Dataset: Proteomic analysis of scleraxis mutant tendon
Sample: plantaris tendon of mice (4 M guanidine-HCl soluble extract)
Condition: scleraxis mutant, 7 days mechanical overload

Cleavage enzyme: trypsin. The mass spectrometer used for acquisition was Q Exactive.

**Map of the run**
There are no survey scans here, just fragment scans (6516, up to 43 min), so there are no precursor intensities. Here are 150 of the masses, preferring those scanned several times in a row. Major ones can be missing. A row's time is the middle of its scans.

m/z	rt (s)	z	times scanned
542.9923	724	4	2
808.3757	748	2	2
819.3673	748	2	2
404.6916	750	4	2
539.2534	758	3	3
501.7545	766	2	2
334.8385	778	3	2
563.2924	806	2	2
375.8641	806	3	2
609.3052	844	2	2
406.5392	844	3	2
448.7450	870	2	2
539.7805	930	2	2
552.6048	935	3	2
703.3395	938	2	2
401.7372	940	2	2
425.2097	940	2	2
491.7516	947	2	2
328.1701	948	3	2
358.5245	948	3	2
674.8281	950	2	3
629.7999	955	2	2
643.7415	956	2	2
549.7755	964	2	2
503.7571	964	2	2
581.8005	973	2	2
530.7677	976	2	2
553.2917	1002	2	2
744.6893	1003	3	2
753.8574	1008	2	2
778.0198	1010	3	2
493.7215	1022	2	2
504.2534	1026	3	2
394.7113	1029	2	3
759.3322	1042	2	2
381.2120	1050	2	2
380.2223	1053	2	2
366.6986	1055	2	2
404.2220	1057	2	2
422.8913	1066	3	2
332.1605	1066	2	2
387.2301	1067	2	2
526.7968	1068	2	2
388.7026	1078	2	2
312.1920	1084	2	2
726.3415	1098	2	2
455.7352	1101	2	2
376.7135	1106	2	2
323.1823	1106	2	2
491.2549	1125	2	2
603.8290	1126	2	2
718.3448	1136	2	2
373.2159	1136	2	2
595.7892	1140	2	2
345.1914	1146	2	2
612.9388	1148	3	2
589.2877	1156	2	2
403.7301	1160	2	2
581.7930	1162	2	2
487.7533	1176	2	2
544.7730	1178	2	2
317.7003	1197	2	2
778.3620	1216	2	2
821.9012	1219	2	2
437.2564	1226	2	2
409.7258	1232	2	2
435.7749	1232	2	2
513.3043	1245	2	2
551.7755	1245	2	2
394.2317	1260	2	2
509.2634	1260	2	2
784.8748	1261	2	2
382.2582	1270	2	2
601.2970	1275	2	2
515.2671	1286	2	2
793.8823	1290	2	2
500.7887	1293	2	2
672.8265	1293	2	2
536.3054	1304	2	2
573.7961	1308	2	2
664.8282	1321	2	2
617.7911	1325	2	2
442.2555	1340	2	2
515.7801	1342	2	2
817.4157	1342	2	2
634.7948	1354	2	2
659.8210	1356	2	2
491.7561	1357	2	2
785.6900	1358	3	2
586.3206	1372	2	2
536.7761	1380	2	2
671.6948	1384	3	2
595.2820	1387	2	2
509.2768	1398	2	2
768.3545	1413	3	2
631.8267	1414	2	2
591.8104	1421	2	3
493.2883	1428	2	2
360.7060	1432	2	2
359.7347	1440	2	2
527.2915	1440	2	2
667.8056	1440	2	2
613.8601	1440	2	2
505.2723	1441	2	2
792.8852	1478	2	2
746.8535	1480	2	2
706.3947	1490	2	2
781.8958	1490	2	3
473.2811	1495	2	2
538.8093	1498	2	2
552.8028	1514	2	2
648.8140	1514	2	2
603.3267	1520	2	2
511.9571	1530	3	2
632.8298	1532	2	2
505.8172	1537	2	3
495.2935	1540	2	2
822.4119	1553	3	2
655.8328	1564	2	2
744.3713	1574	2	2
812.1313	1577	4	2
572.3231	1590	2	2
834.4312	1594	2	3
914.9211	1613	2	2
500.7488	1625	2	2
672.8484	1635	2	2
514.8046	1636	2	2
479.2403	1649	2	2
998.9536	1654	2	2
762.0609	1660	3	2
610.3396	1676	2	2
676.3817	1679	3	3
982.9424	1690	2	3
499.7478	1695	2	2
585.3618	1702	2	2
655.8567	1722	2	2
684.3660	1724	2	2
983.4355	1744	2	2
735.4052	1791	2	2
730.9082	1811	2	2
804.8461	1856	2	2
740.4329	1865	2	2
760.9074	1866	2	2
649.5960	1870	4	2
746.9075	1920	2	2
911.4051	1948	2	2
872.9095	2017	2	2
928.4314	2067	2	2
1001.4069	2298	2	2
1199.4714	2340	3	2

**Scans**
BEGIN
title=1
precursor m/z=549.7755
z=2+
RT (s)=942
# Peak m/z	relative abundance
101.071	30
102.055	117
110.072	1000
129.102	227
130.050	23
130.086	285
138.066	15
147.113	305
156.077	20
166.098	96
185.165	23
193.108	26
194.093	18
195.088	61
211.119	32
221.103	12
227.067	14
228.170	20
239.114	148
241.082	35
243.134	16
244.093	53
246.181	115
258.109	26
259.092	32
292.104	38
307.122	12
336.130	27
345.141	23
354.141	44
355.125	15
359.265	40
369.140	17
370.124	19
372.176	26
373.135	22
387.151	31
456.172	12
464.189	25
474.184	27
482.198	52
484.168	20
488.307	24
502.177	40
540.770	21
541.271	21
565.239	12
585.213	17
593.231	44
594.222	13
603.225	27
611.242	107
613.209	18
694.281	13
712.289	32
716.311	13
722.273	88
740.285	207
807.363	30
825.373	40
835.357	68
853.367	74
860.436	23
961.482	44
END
Match: HTDQEELVK (99%)
From: Collagen alpha-3(VI) chain (Col6a3, E9PWQ3)
Fragment assignments:
y1 147.113
y2 246.181
y3 359.265
y4 488.307
y7 860.436
y8 961.482
b2 239.114
b3 354.141
b4 482.198
b5 611.242
b6 740.285
b7 853.367
y1-H2O 129.102
y1-NH3 130.086
y2-H2O 228.170
b2-H2O 221.103
b3-H2O 336.130
b4-H2O 464.189
b5-H2O 593.231
b6-H2O 722.273
b7-H2O 835.357
a2 211.119
a6 712.289
a7 825.373
prec-H2O++ 540.770
internal EE-H2O 241.082
internal EL 243.134
internal DQ 244.093
internal QE 258.109
internal EE 259.092
internal TDQ 345.141
internal DQE-H2O 355.125
internal QEE-H2O 369.140
internal EEL 372.176
internal DQE 373.135
internal QEE 387.151
internal TDQE 474.184
internal DQEE 502.177
immonium Q 101.071
immonium E 102.055
immonium H 110.072
prec-H2O++ isotope 541.271

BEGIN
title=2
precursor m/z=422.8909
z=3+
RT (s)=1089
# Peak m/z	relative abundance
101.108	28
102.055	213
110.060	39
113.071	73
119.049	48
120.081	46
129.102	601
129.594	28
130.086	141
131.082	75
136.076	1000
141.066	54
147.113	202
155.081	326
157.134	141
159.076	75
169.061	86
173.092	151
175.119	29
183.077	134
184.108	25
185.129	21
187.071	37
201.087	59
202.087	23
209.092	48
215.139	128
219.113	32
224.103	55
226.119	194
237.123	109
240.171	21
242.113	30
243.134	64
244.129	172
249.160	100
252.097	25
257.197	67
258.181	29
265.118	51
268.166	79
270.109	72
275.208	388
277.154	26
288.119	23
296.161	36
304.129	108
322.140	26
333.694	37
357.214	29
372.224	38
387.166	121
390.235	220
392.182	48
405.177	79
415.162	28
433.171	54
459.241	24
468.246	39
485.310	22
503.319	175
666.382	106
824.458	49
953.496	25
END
Match: EAIEGTYIDKK (99%)
From: Small ribosomal subunit protein uS17 (Rps11, P62281)
Fragment assignments:
y1 147.113
y2 275.208
y3 390.235
y4 503.319
y5 666.382
y5++ 333.694
y7 824.458
y8 953.496
b2 201.087
y1-H2O 129.102
y1-NH3 130.086
y2-H2O 257.197
y2-NH3 258.181
y2-NH3++ 129.594
y3-H2O 372.224
y4-H2O 485.310
y8-H2O++ 468.246
b2-H2O 183.077
b3-H2O 296.161
a1 102.055
a2 173.092
internal GT-CO 131.082
internal GT-H2O 141.066
internal AI-CO 157.134
internal GT 159.076
internal EG-H2O 169.061
internal AI 185.129
internal EG 187.071
internal IE-CO 215.139
internal TY-CO 237.123
internal IE 243.134
internal DK 244.129
internal YI-CO 249.160
internal TY 265.118
internal EGT-H2O 270.109
internal YI 277.154
internal EGT 288.119
internal GTY-H2O 304.129
internal GTY 322.140
internal IDK 357.214
internal YID 392.182
immonium K 101.108
immonium Y 136.076

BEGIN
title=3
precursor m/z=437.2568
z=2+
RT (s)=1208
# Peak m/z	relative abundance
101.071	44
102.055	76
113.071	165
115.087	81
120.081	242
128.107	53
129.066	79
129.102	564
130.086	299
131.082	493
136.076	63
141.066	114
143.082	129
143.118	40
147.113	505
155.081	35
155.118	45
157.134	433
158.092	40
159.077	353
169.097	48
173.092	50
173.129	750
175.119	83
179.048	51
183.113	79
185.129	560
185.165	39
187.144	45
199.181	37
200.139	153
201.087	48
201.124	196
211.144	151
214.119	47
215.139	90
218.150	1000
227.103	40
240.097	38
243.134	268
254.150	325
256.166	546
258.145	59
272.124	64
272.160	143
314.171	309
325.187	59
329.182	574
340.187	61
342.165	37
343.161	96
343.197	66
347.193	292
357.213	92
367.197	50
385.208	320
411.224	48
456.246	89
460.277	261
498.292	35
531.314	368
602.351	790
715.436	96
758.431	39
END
Match: ASIAALEAK (99%)
From: Myosin-9 (Myh9, Q8VDD5)
Fragment assignments:
y1 147.113
y2 218.150
y3 347.193
y4 460.277
y5 531.314
y6 602.351
y7 715.436
b2 159.077
b3 272.160
b4 343.197
y1-H2O 129.102
y1-NH3 130.086
y2-H2O 200.139
y2-NH3 201.124
y3-H2O 329.182
b2-H2O 141.066
b3-H2O 254.150
b4-H2O 325.187
a2 131.082
internal AA-CO 115.087
internal AA 143.082
internal IA-CO 157.134
internal EA-CO 173.092
internal IA 185.129
internal EA 201.087
internal LE-CO 215.139
internal LE 243.134
internal IAA 256.166
internal ALE 314.171
internal AALE 385.208
immonium E 102.055

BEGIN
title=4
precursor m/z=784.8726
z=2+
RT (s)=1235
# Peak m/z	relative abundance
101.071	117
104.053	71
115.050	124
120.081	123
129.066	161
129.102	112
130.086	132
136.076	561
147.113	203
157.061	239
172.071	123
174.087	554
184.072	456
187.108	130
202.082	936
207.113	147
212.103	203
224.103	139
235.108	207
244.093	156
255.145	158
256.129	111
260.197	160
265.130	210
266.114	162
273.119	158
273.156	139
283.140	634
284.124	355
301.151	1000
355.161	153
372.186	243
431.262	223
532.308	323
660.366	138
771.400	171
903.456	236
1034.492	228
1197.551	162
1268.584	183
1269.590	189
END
Match: NSVAYMDQQTGNLK (99%)
From: Collagen alpha-1(I) chain (Col1a1, P11087)
Fragment assignments:
y1 147.113
y2 260.197
y4 431.262
y5 532.308
y6 660.366
y8 903.456
y9 1034.492
y10 1197.551
y11 1268.584
b2 202.082
b3 301.151
b4 372.186
y1-H2O 129.102
y1-NH3 130.086
y7-NH3 771.400
b2-H2O 184.072
b3-H2O 283.140
b3-NH3 284.124
b4-NH3 355.161
a2 174.087
a3 273.156
internal GN 172.071
internal SV 187.108
internal AY-CO 207.113
internal AY 235.108
internal DQ 244.093
internal TGN 273.119
immonium Q 101.071
immonium M 104.053
immonium Y 136.076
y11 isotope 1269.590

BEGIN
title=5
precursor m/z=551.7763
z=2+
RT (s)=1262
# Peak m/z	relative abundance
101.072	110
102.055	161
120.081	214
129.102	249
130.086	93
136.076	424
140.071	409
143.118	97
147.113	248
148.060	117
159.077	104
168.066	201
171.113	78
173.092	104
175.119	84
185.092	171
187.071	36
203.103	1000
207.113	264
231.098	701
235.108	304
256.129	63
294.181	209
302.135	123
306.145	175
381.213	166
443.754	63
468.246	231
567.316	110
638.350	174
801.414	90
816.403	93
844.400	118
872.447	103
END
Match: TEAYAVSSFK (99%)
From: Titin (Ttn, A2ASS6)
Fragment assignments:
y1 147.113
y2 294.181
y3 381.213
y4 468.246
y5 567.316
y6 638.350
y7 801.414
y8 872.447
b2 231.098
b3 302.135
y1-H2O 129.102
y1-NH3 130.086
a2 203.103
internal AV-CO 143.118
internal AV 171.113
internal AY-CO 207.113
internal AY 235.108
internal AYA 306.145
immonium E 102.055
immonium F 120.081
immonium Y 136.076

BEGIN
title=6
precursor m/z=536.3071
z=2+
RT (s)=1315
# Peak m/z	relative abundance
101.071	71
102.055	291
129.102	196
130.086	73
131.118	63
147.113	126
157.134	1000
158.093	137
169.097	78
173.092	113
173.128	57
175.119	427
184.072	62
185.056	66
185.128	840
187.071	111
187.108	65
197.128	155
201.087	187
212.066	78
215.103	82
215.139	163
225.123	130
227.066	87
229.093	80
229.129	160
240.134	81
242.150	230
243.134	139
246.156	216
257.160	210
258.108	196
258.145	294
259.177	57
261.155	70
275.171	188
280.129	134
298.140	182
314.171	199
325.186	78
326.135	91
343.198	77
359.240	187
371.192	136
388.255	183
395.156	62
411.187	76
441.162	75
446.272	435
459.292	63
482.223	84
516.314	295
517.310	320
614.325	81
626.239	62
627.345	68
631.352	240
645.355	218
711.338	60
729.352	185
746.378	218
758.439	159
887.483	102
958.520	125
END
Match: LAELEGALQK (99%)
From: Keratin, type II cuticular Hb5 (Krt85, Q9Z2T6) (or a close relative), a common contaminant
Fragment assignments:
y1 147.113
y2 275.171
y3 388.255
y4 459.292
y5 516.314
y6 645.355
y7 758.439
y8 887.483
y9 958.520
b2 185.128
b3 314.171
y1-H2O 129.102
y1-NH3 130.086
y2-H2O 257.160
y2-NH3 258.145
y6-H2O 627.345
a2 157.134
internal GAL 242.150
internal EGA 258.108
internal LEGA 371.192
immonium Q 101.071
immonium E 102.055

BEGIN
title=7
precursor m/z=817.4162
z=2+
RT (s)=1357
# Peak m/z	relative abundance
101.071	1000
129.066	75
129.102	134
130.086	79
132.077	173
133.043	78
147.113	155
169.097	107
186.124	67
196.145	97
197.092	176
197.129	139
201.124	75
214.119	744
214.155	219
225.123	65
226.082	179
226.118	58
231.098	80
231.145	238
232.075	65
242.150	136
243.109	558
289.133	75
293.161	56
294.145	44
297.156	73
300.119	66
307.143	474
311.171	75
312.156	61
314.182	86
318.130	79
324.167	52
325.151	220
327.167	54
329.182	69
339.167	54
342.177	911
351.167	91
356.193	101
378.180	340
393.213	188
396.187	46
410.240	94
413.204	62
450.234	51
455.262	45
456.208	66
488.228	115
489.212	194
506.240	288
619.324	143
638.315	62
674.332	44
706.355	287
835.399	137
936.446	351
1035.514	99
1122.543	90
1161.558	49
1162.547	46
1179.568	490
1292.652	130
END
Match: VNQIGSVTESLQAC[Carbamidomethyl]K (50%); VNQIGSVTESIQAC[Carbamidomethyl]K (50%)
These differ only by I and L, which have the same mass.
From: Alpha-enolase (Eno1, P17182) (or a close relative)
Fragment assignments for the leading candidate:
y1 147.113
y2 307.143
y3 378.180
y4 506.240
y5 619.324
y6 706.355
y7 835.399
y8 936.446
y9 1035.514
y10 1122.543
y11 1179.568
y12 1292.652
b2 214.119
b3 342.177
b4 455.262
y1-H2O 129.102
y1-NH3 130.086
y2-H2O 289.133
y4-H2O 488.228
y4-NH3 489.212
y11-H2O 1161.558
y11-NH3 1162.547
y12-NH3++ 638.315
b2-NH3 197.092
b3-H2O 324.167
b3-NH3 325.151
a2 186.124
a3 314.182
internal VT 201.124
internal QI-CO 214.155
internal TE 231.098
internal AC[Carbamidomethyl] 232.075
internal QI 242.150
internal NQ 243.109
internal TES-H2O 300.119
internal SLQ-H2O 311.171
internal TES 318.130
internal SLQ 329.182
internal NQI 356.193
immonium Q 101.071
immonium C(cam) 133.043

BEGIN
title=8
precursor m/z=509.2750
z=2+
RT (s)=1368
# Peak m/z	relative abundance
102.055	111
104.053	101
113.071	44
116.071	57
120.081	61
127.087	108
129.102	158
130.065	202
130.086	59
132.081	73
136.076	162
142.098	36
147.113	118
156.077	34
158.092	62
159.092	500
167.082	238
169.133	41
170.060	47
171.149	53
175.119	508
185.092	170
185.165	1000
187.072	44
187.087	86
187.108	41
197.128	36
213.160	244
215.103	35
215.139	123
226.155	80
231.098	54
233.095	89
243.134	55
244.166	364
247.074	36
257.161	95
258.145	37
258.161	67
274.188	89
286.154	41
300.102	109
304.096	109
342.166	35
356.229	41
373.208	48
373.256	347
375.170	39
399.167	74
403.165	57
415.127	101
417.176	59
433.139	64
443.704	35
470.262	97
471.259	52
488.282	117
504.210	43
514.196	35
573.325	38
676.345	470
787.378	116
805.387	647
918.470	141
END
Match: VLEGMDVVR (99%)
From: Peptidyl-prolyl cis-trans isomerase B (Ppib, P24369)
Fragment assignments:
y1 175.119
y2 274.188
y3 373.256
y4 488.282
y6 676.345
y7 805.387
y8 918.470
b2 213.160
y1-NH3 158.092
y2-NH3 257.161
y3-NH3 356.229
y4-NH3 471.259
y7-H2O 787.378
a2 185.165
internal EG 187.072
internal DV-CO 187.108
internal DV 215.103
internal LE-CO 215.139
internal LE 243.134
internal MD 247.074
internal GMD 304.096
internal GMDV 403.165
internal EGMD 433.139
immonium E 102.055
immonium M 104.053

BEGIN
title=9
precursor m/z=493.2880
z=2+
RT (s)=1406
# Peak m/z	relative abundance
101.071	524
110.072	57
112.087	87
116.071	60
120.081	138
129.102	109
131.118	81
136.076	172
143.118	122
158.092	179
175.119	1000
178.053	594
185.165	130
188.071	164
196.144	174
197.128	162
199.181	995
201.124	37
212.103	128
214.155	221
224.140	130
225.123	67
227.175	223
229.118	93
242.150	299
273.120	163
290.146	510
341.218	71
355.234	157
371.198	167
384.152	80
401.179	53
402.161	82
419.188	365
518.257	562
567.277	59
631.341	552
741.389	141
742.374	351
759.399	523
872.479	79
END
Match: LLQLVEDR (99%)
From: Probable ATP-dependent RNA helicase DDX5 (Ddx5, Q61656)
Fragment assignments:
y1 175.119
y2 290.146
y3 419.188
y4 518.257
y5 631.341
y6 759.399
y7 872.479
b2 227.175
b3 355.234
y1-NH3 158.092
y2-NH3 273.120
y3-H2O 401.179
y3-NH3 402.161
y6-H2O 741.389
y6-NH3 742.374
y6-H2O++ 371.198
a2 199.181
internal VE-CO 201.124
internal LQ-CO 214.155
internal VE 229.118
internal LQ 242.150
internal QLV 341.218
immonium Q 101.071
immonium R-NH3 112.087

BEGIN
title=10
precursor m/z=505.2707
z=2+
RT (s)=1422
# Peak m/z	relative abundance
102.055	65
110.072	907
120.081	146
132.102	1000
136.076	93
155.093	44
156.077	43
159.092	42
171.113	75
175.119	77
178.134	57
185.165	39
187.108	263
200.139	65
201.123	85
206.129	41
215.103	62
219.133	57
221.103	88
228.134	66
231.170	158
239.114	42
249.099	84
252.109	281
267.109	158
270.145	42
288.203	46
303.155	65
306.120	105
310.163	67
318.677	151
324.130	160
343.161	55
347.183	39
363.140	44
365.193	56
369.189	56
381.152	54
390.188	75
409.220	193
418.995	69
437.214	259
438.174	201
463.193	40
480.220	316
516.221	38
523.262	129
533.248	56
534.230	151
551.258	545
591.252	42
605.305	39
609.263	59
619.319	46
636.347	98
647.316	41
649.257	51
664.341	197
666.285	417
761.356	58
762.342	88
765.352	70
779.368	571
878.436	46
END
Match: LGEHNIDVL (99%)
From: Trypsin (P00761, Sus scrofa), a common contaminant
Fragment assignments:
y1 132.102
y2 231.170
b2 171.113
b4 437.214
b5 551.258
b6 664.341
b7 779.368
b7++ 390.188
b8 878.436
y6-NH3++ 347.183
b5-H2O 533.248
b5-NH3 534.230
b6-NH3 647.316
b7-H2O 761.356
b7-NH3 762.342
a4 409.220
a5 523.262
a6 636.347
internal DV-CO 187.108
internal NI-CO 200.139
internal DV 215.103
internal NI 228.134
internal EH-CO 239.114
internal EH-H2O 249.099
internal HN 252.109
internal EH 267.109
internal GEH-H2O 306.120
internal GEH 324.130
internal NID 343.161
internal EHN-H2O 363.140
internal HNI 365.193
internal EHN 381.152
internal GEHN 438.174
internal HNID 480.220
immonium E 102.055
immonium H 110.072

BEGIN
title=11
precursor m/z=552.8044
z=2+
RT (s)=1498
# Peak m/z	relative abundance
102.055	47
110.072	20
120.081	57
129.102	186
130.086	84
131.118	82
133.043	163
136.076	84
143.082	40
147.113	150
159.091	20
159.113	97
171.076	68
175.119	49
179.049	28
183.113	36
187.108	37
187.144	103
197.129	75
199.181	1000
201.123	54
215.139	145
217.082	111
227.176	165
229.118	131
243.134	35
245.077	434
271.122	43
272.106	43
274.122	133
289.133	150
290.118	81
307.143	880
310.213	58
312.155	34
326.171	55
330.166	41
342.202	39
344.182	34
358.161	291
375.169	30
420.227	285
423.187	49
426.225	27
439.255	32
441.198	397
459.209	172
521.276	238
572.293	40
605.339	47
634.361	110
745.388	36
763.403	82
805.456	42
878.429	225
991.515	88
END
Match: ILDELTLC[Carbamidomethyl]K (99%)
Fragment assignments:
y1 147.113
y2 307.143
y3 420.227
y4 521.276
y5 634.361
y6 763.403
y7 878.429
y8 991.515
b2 227.176
b3 342.202
y1-H2O 129.102
y1-NH3 130.086
y2-H2O 289.133
y2-NH3 290.118
y6-H2O 745.388
a2 199.181
internal LT-CO 187.144
internal LT-H2O 197.129
internal LD-CO 201.123
internal LT 215.139
internal DE-CO 217.082
internal LD 229.118
internal EL 243.134
internal DE 245.077
internal LC[Carbamidomethyl] 274.122
internal ELT-H2O 326.171
internal ELT 344.182
internal LDE 358.161
internal TLC[Carbamidomethyl] 375.169
internal DELT 459.209
immonium E 102.055
immonium C(cam) 133.043

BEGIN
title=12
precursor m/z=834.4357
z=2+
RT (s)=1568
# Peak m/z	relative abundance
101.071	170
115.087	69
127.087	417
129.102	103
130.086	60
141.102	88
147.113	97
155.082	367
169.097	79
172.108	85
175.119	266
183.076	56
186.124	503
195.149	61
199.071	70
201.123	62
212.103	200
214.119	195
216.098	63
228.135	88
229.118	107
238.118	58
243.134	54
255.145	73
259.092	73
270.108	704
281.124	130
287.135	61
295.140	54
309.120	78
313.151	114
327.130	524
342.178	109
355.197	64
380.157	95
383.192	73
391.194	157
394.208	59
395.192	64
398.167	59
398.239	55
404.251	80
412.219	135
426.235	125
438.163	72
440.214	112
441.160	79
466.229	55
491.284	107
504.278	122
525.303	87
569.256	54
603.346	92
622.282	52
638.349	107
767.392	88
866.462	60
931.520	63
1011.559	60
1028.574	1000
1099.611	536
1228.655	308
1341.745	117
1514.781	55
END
Match: GPGDLEAPTNLVISER (99%)
From: Collagen alpha-1(XII) chain (Col12a1, Q60847)
Fragment assignments:
y1 175.119
y3 391.194
y4 504.278
y5 603.346
y8 931.520
y9 1028.574
y10 1099.611
y11 1228.655
y12 1341.745
b2 155.082
b3 212.103
b4 327.130
b5 440.214
b6 569.256
y2-NH3 287.135
b4-H2O 309.120
b7-H2O 622.282
a2 127.087
a5 412.219
internal AP-CO 141.102
internal AP 169.097
internal IS 201.123
internal TN 216.098
internal NL 228.135
internal DL 229.118
internal LE 243.134
internal PGD 270.108
internal PTN-H2O 295.140
internal PTN 313.151
internal PGDL 383.192
internal PTNL 426.235
internal PTNLV 525.303

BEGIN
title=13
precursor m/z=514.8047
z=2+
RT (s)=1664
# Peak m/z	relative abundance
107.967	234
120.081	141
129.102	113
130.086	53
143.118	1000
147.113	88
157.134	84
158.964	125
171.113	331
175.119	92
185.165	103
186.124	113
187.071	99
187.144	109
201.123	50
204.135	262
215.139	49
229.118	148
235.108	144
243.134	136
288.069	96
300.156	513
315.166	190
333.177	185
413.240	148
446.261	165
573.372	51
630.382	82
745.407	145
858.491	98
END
Match: AVLDALLEGK (99%)
From: Microtubule-associated protein 1A (Map1a, Q9QYR6) (or a close relative)
Fragment assignments:
y1 147.113
y2 204.135
y3 333.177
y4 446.261
y6 630.382
y7 745.407
y8 858.491
b2 171.113
y1-H2O 129.102
y1-NH3 130.086
y2-H2O 186.124
y3-H2O 315.166
a2 143.118
internal DA 187.071
internal LD-CO 201.123
internal LE-CO 215.139
internal LD 229.118
internal LE 243.134
internal LDA 300.156
internal LDAL 413.240

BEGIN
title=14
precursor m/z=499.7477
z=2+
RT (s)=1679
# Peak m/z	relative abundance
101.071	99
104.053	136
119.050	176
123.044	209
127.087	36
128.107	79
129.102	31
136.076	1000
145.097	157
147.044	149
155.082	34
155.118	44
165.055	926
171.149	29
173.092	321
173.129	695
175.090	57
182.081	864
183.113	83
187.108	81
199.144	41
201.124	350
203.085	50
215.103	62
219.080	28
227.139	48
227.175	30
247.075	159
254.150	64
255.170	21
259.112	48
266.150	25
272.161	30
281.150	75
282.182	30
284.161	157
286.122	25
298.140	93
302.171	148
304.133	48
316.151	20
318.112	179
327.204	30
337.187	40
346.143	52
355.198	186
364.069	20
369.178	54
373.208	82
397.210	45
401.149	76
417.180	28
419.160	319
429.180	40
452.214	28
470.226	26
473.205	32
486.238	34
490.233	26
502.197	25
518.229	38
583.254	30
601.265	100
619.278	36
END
Match: TVTAMDVVY (99%)
From: Histone H4 (H4c1, P62806)
Fragment assignments:
y1 182.081
y2 281.150
b2 201.124
b3 302.171
b4 373.208
b6 619.278
b2-H2O 183.113
b3-H2O 284.161
b4-H2O 355.198
b5-H2O 486.238
b6-H2O 601.265
a2 173.129
internal TA-CO 145.097
internal TA-H2O 155.082
internal VV-CO 171.149
internal TA 173.092
internal AM-CO 175.090
internal DV-CO 187.108
internal VV 199.144
internal AM 203.085
internal DV 215.103
internal MD-CO 219.080
internal MD 247.075
internal VTA-H2O 254.150
internal VTA 272.161
internal TAM-H2O 286.122
internal TAM 304.133
internal AMD 318.112
internal MDV 346.143
internal AMDV 417.180
internal TAMD 419.160
immonium M 104.053
immonium Y 136.076

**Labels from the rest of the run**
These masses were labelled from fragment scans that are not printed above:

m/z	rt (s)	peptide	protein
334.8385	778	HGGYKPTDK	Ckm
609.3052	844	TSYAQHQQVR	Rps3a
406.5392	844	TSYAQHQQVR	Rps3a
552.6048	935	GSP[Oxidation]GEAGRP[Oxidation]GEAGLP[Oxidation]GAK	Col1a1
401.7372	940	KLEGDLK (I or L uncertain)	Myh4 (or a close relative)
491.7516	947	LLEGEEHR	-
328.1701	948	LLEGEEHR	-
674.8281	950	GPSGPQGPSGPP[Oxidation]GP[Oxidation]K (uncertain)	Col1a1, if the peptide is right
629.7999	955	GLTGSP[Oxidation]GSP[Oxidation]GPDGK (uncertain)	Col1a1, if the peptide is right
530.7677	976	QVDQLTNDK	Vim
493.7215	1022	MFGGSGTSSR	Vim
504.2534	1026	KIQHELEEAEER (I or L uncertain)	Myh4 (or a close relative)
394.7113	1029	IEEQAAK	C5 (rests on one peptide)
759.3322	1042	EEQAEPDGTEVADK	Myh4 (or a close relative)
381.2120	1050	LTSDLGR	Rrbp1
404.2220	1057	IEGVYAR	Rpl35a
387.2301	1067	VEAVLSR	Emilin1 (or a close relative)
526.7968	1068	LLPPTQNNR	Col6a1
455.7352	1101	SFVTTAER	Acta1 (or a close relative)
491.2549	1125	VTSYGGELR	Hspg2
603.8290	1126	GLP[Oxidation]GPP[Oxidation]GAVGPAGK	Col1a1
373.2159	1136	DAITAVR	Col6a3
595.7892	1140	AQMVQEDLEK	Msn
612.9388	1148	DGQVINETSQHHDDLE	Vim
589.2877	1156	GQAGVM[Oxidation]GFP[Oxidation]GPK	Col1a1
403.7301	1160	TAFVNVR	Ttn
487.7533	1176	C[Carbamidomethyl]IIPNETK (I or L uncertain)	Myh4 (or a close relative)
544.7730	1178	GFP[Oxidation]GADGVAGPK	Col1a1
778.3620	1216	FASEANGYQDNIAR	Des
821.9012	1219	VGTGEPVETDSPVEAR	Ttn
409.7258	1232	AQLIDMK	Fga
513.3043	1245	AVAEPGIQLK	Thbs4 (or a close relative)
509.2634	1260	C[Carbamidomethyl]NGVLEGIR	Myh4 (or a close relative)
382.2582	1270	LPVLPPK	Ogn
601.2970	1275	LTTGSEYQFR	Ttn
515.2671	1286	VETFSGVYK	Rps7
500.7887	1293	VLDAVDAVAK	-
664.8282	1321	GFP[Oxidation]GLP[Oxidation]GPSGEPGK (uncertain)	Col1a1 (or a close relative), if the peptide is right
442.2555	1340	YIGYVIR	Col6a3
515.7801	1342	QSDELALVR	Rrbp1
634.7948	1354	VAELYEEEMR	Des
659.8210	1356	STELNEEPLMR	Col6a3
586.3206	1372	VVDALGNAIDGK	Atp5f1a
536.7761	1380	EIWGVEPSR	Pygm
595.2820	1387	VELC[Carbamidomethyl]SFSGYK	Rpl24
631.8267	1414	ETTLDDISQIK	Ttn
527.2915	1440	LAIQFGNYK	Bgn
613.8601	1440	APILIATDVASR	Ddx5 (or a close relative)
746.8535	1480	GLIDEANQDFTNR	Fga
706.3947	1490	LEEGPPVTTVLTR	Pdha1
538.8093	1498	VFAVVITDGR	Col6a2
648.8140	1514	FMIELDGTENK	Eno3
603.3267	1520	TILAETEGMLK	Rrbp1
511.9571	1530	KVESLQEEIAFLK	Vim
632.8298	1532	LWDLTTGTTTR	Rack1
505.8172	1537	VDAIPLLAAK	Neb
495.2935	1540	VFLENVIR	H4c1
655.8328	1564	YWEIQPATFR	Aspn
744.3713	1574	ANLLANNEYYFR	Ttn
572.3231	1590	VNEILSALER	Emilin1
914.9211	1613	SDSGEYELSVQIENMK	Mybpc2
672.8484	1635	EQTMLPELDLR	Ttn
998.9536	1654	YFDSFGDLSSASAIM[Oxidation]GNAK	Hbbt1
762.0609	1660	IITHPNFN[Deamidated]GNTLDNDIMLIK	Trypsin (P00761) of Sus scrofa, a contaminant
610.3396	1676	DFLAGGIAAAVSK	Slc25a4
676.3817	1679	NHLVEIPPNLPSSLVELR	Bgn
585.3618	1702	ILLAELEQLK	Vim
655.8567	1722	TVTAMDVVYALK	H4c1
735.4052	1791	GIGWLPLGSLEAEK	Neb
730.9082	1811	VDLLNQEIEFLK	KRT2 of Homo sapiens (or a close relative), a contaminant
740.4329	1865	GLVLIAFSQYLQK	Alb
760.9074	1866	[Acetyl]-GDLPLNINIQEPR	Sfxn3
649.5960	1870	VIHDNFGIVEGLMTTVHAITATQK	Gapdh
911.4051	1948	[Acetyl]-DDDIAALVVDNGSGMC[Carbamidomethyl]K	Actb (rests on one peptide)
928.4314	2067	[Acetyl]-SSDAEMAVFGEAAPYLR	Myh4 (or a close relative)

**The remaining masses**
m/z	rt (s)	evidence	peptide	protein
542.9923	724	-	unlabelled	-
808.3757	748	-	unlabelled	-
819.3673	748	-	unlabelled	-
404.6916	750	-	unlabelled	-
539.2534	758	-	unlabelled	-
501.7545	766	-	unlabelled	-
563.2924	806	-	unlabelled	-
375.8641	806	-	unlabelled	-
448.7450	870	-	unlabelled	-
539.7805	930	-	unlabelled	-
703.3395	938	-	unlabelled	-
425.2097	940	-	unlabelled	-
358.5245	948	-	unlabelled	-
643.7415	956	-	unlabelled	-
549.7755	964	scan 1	HTDQEELVK	Col6a3
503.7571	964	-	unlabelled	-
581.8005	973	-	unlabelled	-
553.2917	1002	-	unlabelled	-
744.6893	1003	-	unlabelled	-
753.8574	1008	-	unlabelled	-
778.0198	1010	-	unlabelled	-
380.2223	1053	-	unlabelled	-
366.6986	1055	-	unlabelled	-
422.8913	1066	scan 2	EAIEGTYIDKK	Rps11
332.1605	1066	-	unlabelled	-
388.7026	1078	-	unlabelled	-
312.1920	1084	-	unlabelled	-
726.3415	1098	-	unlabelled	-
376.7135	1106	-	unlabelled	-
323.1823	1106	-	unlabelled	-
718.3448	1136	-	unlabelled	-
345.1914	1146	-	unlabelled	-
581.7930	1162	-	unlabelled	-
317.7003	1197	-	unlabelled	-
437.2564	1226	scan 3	ASIAALEAK	Myh9
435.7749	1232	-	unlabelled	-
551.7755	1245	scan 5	TEAYAVSSFK	Ttn
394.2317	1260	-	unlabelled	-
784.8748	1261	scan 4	NSVAYMDQQTGNLK	Col1a1
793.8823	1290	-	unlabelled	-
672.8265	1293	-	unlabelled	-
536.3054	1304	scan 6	LAELEGALQK	Krt85 (or a close relative), a contaminant
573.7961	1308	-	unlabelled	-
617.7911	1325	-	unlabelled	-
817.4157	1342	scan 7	VNQIGSVTESLQAC[Carbamidomethyl]K (I or L uncertain)	Eno1 (or a close relative)
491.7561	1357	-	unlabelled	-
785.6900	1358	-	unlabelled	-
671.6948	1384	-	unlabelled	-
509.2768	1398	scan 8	VLEGMDVVR	Ppib
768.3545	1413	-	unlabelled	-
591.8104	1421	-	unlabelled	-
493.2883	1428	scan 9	LLQLVEDR	Ddx5
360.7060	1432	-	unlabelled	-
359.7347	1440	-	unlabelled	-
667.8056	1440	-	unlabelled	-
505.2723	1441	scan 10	LGEHNIDVL	Trypsin (P00761) of Sus scrofa, a contaminant
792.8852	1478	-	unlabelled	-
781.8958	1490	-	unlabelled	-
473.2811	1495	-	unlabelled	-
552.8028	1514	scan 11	ILDELTLC[Carbamidomethyl]K	-
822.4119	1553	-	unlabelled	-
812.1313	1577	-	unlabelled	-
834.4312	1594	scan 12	GPGDLEAPTNLVISER	Col12a1
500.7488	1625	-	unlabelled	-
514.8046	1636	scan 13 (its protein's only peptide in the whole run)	AVLDALLEGK	Map1a (or a close relative) (rests on one peptide)
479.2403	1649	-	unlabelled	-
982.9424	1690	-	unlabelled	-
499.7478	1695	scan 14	TVTAMDVVY	H4c1
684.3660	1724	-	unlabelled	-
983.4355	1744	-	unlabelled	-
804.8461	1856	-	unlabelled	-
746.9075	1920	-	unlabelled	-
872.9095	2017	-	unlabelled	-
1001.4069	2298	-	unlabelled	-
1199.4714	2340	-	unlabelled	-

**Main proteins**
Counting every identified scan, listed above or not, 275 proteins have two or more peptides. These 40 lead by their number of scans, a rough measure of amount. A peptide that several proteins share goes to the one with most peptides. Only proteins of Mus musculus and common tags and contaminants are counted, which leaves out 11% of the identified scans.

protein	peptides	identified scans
Titin (Ttn, A2ASS6)	224	227
Myosin-4 (Myh4, Q5SX39)	133	215
Collagen alpha-3(VI) chain (Col6a3, E9PWQ3)	85	109
Fibronectin (Fn1, P11276)	82	109
Collagen alpha-1(XII) chain (Col12a1, Q60847)	70	85
Vimentin (Vim, P20152)	46	74
Collagen alpha-2(I) chain (Col1a2, Q01149)	42	64
Prelamin-A/C (Lmna, P48678)	48	60
Collagen alpha-1(I) chain (Col1a1, P11087)	30	59
Albumin (ALB, P02769, Bos taurus), a common contaminant	39	52
Actin, cytoplasmic 2 (Actg1, P63260)	23	50
Tenascin (Tnc, Q80YX1)	44	46
Myosin-9 (Myh9, Q8VDD5)	40	45
Nebulin (Neb, A0A571BF58)	43	43
Plectin (Plec, Q9QXS1)	42	42
Myosin-1 (Myh1, Q5SX40)	33	42
Fibrillin-1 (Fbn1, Q61554)	35	35
Filamin-C (Flnc, Q8VHX6)	29	32
Periostin (Postn, Q62009)	25	32
Collagen alpha-2(VI) chain (Col6a2, Q02788)	22	29
Pyruvate kinase PKM (Pkm, P52480)	22	28
Myosin-binding protein C, fast-type (Mybpc2, Q5XKE0)	25	27
Myosin-binding protein C, slow-type (Mybpc1, A0A571BEN1)	25	27
Desmin (Des, P31001)	23	27
Fructose-bisphosphate aldolase A (Aldoa, P05064)	22	27
Keratin, type I cytoskeletal 10 (KRT10, P13645, Homo sapiens), a common contaminant	22	26
Albumin (Alb, P07724)	22	25
Fibrinogen beta chain (Fgb, Q8K0E8)	21	25
Myocilin (Myoc, O70624)	21	25
Collagen alpha-1(VI) chain (Col6a1, Q04857)	20	25
Actin, alpha skeletal muscle (Acta1, P68134)	12	24
Myomesin 2 (Myom2, Q14BI5)	22	23
Biglycan (Bgn, P28653)	17	23
Beta-globin (Hbbt1, A8DUK2)	8	23
Thrombospondin-4 (Thbs4, Q9Z1T2)	17	22
Alpha-enolase (Eno1, P17182)	16	22
Glyceraldehyde-3-phosphate dehydrogenase (Gapdh, P16858)	14	22
Histone H4 (H4c1, P62806)	13	22
Sarcoplasmic/endoplasmic reticulum calcium ATPase 1 (Atp2a1, Q8R429)	19	20
Creatine kinase M-type (Ckm, P07310)	17	20